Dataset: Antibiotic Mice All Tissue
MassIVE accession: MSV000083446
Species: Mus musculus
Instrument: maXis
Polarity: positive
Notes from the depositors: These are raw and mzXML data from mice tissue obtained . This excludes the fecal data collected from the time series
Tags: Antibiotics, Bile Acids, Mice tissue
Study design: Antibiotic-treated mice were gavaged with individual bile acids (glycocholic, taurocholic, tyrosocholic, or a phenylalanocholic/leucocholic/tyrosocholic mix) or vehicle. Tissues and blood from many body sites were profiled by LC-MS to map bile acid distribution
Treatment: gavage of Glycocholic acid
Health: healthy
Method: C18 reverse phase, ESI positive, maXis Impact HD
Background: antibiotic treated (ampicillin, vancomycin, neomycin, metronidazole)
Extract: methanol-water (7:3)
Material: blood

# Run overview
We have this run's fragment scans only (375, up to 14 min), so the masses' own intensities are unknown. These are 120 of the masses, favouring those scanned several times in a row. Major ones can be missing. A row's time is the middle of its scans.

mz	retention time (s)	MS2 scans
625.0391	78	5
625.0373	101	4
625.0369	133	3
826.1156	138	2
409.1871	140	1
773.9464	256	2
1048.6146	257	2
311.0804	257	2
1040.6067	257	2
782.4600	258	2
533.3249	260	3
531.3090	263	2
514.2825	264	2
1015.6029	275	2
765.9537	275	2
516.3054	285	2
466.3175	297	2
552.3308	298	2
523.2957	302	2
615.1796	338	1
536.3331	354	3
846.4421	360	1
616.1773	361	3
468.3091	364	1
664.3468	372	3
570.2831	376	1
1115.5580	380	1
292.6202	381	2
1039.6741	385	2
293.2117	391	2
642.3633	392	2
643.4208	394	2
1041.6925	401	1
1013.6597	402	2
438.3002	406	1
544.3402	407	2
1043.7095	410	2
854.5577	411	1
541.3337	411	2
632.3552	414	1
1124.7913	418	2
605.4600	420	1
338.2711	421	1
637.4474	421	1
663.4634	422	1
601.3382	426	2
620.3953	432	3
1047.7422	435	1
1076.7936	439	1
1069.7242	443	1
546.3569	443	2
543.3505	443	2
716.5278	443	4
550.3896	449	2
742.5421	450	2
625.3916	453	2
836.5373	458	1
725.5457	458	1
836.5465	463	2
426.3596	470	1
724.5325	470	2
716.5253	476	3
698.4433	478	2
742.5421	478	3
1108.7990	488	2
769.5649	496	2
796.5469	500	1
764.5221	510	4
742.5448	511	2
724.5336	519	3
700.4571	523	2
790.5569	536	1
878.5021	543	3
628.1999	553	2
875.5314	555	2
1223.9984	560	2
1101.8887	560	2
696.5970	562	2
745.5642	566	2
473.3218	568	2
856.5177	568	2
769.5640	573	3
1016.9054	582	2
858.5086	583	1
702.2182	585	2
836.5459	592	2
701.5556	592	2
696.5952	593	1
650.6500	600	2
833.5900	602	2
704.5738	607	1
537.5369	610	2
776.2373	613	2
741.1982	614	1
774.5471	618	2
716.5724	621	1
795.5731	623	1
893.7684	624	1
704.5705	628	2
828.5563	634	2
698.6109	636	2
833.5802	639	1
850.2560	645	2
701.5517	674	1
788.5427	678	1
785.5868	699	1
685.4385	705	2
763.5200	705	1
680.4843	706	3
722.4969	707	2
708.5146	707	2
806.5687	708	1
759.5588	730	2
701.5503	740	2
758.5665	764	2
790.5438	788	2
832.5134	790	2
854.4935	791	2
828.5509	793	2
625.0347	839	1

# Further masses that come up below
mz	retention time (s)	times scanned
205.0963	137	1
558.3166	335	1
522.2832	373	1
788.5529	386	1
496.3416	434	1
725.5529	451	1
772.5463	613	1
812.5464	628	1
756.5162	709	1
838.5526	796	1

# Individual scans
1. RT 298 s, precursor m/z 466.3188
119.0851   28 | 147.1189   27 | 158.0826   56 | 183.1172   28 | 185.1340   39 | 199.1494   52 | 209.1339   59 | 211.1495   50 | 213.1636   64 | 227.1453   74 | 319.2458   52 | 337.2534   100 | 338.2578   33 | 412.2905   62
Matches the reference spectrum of glycocholic acid. Formula C26H43NO6, ion [M+H]+, structure CC(CCC(=O)NCC(=O)O)C1CCC2C3C(O)CC4CC(O)CCC4(C)C3CC(O)C12C. (Lipids and lipid-like molecules > Steroids and steroid derivatives).
Peak formulas, by exact mass:
- m/z 119.0851 C9H11+
- m/z 183.1172 C14H15+
- m/z 199.1494 C15H19+
- m/z 209.1339 C16H17+
- m/z 211.1495 C16H19+
- m/z 213.1636 C16H21+
- m/z 319.2458 C17H35O5+
- m/z 337.2534 C24H33O+

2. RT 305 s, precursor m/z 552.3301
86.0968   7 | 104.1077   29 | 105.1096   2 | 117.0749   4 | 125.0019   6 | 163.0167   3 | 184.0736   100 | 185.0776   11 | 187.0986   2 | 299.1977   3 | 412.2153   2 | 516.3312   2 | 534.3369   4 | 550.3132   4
Tentatively the lipid LPC 18:2;O2 (C26H50NO9P, [M+H]+).
Peak formulas, by exact mass:
- m/z 86.0968 C5H12N+
- m/z 104.1077 C5H14NO+

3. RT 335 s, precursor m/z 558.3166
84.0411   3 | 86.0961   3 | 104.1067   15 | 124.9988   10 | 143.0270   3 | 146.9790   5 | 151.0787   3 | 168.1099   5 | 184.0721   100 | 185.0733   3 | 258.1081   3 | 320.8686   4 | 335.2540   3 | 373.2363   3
Tentatively the lipid LPC 20:5;O (C28H48NO8P, [M+H]+).
Peak formulas, by exact mass:
- m/z 104.1067 C5H14NO+
- m/z 124.9988 C2H6O4P+

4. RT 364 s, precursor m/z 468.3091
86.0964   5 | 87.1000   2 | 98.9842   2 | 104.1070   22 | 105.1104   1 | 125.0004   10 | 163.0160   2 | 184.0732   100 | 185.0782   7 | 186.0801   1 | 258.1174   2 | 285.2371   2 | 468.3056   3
lysophosphatidylcholine; LPC 14:0; C22H46NO7P; [M+H]+. Branching and the place of the chain on the backbone are not determined.
Peak formulas, by exact mass:
- m/z 86.0964 C5H12N+
- m/z 104.1070 C5H14NO+
- m/z 125.0004 C2H6O4P+
- m/z 468.3056 C22H47NO7P+ precursor

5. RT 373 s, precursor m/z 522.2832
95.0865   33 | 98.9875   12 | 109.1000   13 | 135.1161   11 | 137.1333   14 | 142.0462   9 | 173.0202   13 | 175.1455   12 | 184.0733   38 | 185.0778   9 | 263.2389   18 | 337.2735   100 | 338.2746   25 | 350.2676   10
Probably LPS 18:2, C24H44NO9P, as [M+H]+.
Peak formulas, by exact mass:
- m/z 95.0865 C7H11+
- m/z 109.1000 C8H13+
- m/z 135.1161 C10H15+
- m/z 137.1333 C10H17+
- m/z 173.0202 C3H10O6P+
- m/z 337.2735 C21H37O3+
- m/z 350.2676 C21H36NO3+

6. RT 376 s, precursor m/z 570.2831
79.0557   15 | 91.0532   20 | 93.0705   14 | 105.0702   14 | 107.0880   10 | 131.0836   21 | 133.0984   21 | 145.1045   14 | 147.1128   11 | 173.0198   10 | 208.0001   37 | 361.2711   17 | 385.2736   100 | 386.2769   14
Probably LPS 22:6, C28H44NO9P, as [M+H]+.
Peak formulas, by exact mass:
- m/z 91.0532 C7H7+
- m/z 93.0705 C7H9+
- m/z 105.0702 C8H9+
- m/z 173.0198 C3H10O6P+
- m/z 208.0001 C5H7NO6P+
- m/z 361.2711 C23H37O3+

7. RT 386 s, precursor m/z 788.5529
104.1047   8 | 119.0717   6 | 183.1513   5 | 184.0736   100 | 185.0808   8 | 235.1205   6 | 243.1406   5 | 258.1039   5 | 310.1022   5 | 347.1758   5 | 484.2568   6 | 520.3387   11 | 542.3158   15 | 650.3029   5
Lipid: PC O-38:8 (C46H78NO7P, [M+H]+).
Peak formulas, by exact mass:
- m/z 185.0808 C9H13O4+
- m/z 347.1758 C20H28O3P+
- m/z 520.3387 C26H51NO7P+
- m/z 542.3158 C32H47O5P+•

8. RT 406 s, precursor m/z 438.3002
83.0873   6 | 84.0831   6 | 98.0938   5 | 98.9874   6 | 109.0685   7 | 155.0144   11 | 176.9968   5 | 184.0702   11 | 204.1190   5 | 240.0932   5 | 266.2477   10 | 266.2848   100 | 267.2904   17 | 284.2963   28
Level 3: C21H44NO6P | [M+H]+ | LPE O-16:1 or isomer. Class: ether lysophosphatidylethanolamine.
Peak formulas, by exact mass:
- m/z 266.2848 C18H36N+
- m/z 284.2963 C18H38NO+

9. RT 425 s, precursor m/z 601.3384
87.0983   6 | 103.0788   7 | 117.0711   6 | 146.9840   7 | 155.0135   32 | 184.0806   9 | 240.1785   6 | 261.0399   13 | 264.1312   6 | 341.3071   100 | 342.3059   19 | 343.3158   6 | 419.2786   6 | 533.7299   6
Probably LPI 18:0, C27H53O12P, as [M+H]+.
Peak formulas, by exact mass:
- m/z 146.9840 C4H4O4P+
- m/z 261.0399 C13H9O6+
- m/z 341.3071 C21H41O3+
- m/z 419.2786 C25H39O5+

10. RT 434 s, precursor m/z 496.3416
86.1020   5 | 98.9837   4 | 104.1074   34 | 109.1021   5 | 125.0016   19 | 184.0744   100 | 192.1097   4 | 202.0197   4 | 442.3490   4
[M+H]+ of LPC 16:0, C24H50NO7P (rule-based lipid annotation).
Peak formulas, by exact mass:
- m/z 98.9837 H4O4P+
- m/z 104.1074 C5H14NO+
- m/z 109.1021 C8H13+

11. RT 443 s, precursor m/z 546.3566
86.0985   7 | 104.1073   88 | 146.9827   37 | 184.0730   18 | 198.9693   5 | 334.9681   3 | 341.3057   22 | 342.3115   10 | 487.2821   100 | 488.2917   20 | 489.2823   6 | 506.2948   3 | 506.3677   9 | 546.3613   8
Tentative: LPC 18:0 (C26H54NO7P, [M+Na]+). (lysophosphatidylcholine).
Peak formulas, by exact mass:
- m/z 104.1073 C5H14NO+
- m/z 146.9827 C2H5NaO4P+
- m/z 341.3057 C21H41O3+
- m/z 487.2821 C23H45NaO7P+ (loss of C3H9N)

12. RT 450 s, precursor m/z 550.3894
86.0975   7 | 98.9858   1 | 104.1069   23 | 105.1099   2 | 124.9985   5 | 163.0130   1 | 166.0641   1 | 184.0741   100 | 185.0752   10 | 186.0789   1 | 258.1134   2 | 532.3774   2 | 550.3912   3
[M+H]+ of LPC 20:1, C28H56NO7P.
Peak formulas, by exact mass:
- m/z 86.0975 C5H12N+
- m/z 104.1069 C5H14NO+
- m/z 124.9985 C2H6O4P+
- m/z 550.3912 C28H57NO7P+ precursor

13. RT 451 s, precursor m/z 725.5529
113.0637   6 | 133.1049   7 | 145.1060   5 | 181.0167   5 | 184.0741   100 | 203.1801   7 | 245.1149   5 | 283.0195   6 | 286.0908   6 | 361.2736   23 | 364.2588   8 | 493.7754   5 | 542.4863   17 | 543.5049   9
Tentatively the lipid SM 36:4;O2 (C41H77N2O6P, [M+H]+). This scan alone may not settle the call.
Peak formulas, by exact mass:
- m/z 203.1801 C15H23+
- m/z 364.2588 C18H39NO4P+

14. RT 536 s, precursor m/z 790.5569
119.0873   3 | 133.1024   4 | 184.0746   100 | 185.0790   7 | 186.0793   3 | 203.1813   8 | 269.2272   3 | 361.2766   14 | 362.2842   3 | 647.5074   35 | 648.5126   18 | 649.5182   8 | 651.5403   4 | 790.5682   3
Probably PC 34:2;O2, C42H80NO10P, as [M+H]+.
Peak formulas, by exact mass:
- m/z 361.2766 C26H35N+•
- m/z 648.5126 C39H71NO4P+

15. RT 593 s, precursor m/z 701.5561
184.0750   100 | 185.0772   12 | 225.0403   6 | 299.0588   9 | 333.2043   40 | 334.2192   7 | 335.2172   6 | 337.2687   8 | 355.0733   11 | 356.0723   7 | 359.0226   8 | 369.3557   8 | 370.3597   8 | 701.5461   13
Fragments are those of a sphingomyelin. Mass fits SM 34:2;O2, C39H77N2O6P, as [M+H]+.

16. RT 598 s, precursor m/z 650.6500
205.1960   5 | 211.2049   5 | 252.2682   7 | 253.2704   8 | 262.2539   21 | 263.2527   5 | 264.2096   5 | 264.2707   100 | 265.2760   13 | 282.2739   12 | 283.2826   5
Tentatively the lipid Cer 42:1;O2 (C42H83NO3, [M+H]+).

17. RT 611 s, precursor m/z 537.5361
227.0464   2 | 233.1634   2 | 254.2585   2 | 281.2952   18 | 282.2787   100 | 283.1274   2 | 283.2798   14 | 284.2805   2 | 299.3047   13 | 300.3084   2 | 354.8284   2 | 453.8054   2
[M+H]+ of C34H68N2O2; a weak lead is N-[2-(hexadecanoylamino)ethyl]hexadecanamide, CCCCCCCCCCCCCCCC(=O)NCCNC(=O)CCCCCCCCCCCCCCC or something close to it. Class: Fatty Acyls.
Peak formulas, by exact mass:
- m/z 281.2952 C18H37N2+
- m/z 282.2787 C18H36NO+
- m/z 299.3047 C18H39N2O+

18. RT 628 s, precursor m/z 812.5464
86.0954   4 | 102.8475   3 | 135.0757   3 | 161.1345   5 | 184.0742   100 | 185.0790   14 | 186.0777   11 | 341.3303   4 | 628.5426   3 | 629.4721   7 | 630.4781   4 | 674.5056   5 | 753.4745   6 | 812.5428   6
Probably PS 38:4, C44H78NO10P, as [M+H]+.
Peak formulas, by exact mass:
- m/z 753.4745 C41H70O10P+ (loss of C3H9N)
- m/z 812.5428 C44H79NO10P+ precursor

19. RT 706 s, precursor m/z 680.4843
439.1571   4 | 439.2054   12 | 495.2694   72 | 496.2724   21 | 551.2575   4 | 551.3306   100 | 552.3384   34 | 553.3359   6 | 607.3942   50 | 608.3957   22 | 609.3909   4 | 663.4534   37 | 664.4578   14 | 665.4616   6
[M+NH4]+ of C42H63O4P, probably Tris(2,4-di-tert-butylphenyl)phosphate, CC(C)(C)c1ccc(OP(=O)(Oc2ccc(C(C)(C)C)cc2C(C)(C)C)Oc2ccc(C(C)(C)C)cc2C(C)(C)C)c(C(C)(C)C)c1. Class: Organic phosphoric acids and derivatives.
Candidates for C42H63O4P [M+NH4]+, with the chance of each:
- 80% Tris(2,4-di-tert-butylphenyl)phosphate, CC(C)(C)c1ccc(OP(=O)(Oc2ccc(C(C)(C)C)cc2C(C)(C)C)Oc2ccc(C(C)(C)C)cc2C(C)(C)C)c(C(C)(C)C)c1
- 20% other
Peak formulas, by exact mass:
- m/z 439.2054 C26H32O4P+
- m/z 551.3306 C34H48O4P+
- m/z 552.3384 C34H49O4P+•
- m/z 607.3942 C38H56O4P+ (loss of C4H11N)
- m/z 663.4534 C42H64O4P+ (loss of NH3)

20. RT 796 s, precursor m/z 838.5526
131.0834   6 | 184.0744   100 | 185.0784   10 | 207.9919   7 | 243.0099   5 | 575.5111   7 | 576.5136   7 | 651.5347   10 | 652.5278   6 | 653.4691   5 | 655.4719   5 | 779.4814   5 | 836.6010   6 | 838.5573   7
Tentatively the lipid PC 38:6;O2 (C46H80NO10P, [M+H]+). This scan alone may not settle the call.
Peak formulas, by exact mass:
- m/z 779.4814 C43H72O10P+ (loss of C3H9N)
- m/z 838.5573 C46H81NO10P+ precursor

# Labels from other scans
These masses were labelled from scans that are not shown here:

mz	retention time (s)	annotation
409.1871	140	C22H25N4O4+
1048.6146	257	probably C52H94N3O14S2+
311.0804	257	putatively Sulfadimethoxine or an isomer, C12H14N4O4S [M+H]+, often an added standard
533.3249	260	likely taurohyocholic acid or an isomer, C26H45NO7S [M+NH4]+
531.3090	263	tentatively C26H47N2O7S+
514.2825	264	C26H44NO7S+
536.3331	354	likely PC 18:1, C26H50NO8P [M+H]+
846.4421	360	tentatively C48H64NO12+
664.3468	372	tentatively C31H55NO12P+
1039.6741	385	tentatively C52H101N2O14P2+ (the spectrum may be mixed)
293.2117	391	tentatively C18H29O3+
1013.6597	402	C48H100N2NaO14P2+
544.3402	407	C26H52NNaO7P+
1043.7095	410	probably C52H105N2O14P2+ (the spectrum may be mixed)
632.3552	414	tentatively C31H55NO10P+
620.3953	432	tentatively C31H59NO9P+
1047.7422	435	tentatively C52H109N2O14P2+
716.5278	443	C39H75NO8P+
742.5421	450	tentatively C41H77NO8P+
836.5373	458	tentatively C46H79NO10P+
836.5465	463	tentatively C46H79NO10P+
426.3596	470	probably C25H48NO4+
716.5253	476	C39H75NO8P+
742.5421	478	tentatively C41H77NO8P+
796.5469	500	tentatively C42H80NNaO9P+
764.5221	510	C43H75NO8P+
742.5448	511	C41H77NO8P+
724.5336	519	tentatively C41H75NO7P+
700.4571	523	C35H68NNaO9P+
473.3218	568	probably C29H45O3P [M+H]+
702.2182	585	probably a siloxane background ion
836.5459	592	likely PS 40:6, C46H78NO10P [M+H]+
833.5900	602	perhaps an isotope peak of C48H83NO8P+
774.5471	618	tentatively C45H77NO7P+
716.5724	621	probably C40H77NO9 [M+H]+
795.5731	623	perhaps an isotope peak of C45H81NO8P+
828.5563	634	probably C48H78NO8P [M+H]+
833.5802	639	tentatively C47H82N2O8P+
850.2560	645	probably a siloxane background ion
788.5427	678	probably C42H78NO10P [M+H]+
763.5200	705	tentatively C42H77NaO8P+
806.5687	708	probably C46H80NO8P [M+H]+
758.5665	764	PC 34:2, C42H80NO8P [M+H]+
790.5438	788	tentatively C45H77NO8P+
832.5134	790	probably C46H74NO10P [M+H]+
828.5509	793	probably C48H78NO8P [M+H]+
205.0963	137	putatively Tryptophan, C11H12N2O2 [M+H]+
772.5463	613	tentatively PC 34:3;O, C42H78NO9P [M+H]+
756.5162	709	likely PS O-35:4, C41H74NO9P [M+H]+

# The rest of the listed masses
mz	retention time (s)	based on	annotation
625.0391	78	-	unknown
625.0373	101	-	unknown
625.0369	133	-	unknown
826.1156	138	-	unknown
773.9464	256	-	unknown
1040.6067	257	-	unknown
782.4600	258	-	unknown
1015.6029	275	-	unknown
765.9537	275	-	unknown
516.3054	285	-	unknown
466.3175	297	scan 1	putatively glycocholic acid, C26H43NO6 [M+H]+
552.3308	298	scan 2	tentatively LPC 18:2;O2, C26H50NO9P [M+H]+
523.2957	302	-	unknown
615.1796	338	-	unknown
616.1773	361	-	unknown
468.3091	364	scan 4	LPC 14:0, C22H46NO7P [M+H]+
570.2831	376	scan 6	likely LPS 22:6, C28H44NO9P [M+H]+
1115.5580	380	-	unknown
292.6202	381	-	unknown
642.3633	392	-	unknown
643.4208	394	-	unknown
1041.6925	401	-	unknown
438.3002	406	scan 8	tentatively LPE O-16:1 or an isomer, C21H44NO6P [M+H]+
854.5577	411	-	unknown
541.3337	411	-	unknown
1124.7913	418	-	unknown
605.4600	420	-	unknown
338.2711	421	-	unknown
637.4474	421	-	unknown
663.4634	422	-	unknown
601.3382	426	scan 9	likely LPI 18:0, C27H53O12P [M+H]+
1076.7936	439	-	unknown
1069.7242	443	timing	probably [2M+Na]+ of the molecule that gives 546.3569 (tentatively LPC 18:0 or an isomer)
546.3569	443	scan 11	tentatively LPC 18:0 or an isomer, C26H54NO7P [M+Na]+
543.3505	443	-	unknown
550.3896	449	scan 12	LPC 20:1, C28H56NO7P [M+H]+
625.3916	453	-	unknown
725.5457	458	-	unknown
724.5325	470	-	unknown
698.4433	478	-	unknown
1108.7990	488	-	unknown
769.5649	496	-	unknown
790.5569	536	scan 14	likely PC 34:2;O2, C42H80NO10P [M+H]+
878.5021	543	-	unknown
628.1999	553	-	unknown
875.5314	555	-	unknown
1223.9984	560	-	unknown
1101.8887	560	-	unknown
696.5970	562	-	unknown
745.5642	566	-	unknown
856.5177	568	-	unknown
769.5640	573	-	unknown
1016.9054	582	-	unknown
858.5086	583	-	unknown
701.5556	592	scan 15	SM 34:2;O2, C39H77N2O6P [M+H]+
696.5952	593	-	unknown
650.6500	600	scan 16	tentatively Cer 42:1;O2, C42H83NO3 [M+H]+
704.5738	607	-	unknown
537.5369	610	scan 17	tentatively N-[2-(hexadecanoylamino)ethyl]hexadecanamide or an isomer, C34H68N2O2 [M+H]+, usually a lab contaminant
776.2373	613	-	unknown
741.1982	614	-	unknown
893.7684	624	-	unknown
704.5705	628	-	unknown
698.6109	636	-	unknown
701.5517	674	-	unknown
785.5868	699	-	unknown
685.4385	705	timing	probably [M+Na]+ of the molecule that gives 680.4843 (likely Tris(2,4-di-tert-butylphenyl)phosphate), usually a lab contaminant
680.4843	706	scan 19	likely Tris(2,4-di-tert-butylphenyl)phosphate, C42H63O4P [M+NH4]+, usually a lab contaminant
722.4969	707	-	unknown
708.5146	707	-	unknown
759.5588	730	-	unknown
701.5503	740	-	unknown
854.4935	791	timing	probably [M+Na]+ of the molecule that gives 832.5134 (C46H74NO10P)
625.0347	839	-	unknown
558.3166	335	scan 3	tentatively LPC 20:5;O, C28H48NO8P [M+H]+
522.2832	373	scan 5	likely LPS 18:2, C24H44NO9P [M+H]+
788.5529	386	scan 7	PC O-38:8, C46H78NO7P [M+H]+
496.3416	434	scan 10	LPC 16:0, C24H50NO7P [M+H]+
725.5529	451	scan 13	tentatively SM 36:4;O2, C41H77N2O6P [M+H]+
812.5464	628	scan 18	likely PS 38:4, C44H78NO10P [M+H]+
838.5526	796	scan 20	tentatively PC 38:6;O2, C46H80NO10P [M+H]+

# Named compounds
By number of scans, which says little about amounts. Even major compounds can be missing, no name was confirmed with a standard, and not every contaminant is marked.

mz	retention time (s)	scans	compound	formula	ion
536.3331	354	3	likely PC 18:1	C26H50NO8P	[M+H]+
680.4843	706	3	likely Tris(2,4-di-tert-butylphenyl)phosphate, usually a lab contaminant	C42H63O4P	[M+NH4]+
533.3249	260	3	likely taurohyocholic acid or an isomer	C26H45NO7S	[M+NH4]+
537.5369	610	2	tentatively N-[2-(hexadecanoylamino)ethyl]hexadecanamide or an isomer, usually a lab contaminant	C34H68N2O2	[M+H]+
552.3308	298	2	tentatively LPC 18:2;O2	C26H50NO9P	[M+H]+
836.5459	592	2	likely PS 40:6	C46H78NO10P	[M+H]+
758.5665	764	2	PC 34:2	C42H80NO8P	[M+H]+
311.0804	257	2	putatively Sulfadimethoxine or an isomer, often an added standard	C12H14N4O4S	[M+H]+
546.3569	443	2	tentatively LPC 18:0 or an isomer	C26H54NO7P	[M+Na]+
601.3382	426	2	likely LPI 18:0	C27H53O12P	[M+H]+
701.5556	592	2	SM 34:2;O2	C39H77N2O6P	[M+H]+
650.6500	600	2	tentatively Cer 42:1;O2	C42H83NO3	[M+H]+
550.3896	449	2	LPC 20:1	C28H56NO7P	[M+H]+
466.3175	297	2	putatively glycocholic acid	C26H43NO6	[M+H]+
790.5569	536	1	likely PC 34:2;O2	C42H80NO10P	[M+H]+
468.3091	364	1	LPC 14:0	C22H46NO7P	[M+H]+
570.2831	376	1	likely LPS 22:6	C28H44NO9P	[M+H]+
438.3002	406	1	tentatively LPE O-16:1 or an isomer	C21H44NO6P	[M+H]+
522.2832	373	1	likely LPS 18:2	C24H44NO9P	[M+H]+
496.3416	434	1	LPC 16:0	C24H50NO7P	[M+H]+
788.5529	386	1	PC O-38:8	C46H78NO7P	[M+H]+
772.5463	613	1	tentatively PC 34:3;O	C42H78NO9P	[M+H]+
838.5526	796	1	tentatively PC 38:6;O2	C46H80NO10P	[M+H]+
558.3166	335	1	tentatively LPC 20:5;O	C28H48NO8P	[M+H]+
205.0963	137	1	putatively Tryptophan	C11H12N2O2	[M+H]+
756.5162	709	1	likely PS O-35:4	C41H74NO9P	[M+H]+
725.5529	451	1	tentatively SM 36:4;O2	C41H77N2O6P	[M+H]+
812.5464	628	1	likely PS 38:4	C44H78NO10P	[M+H]+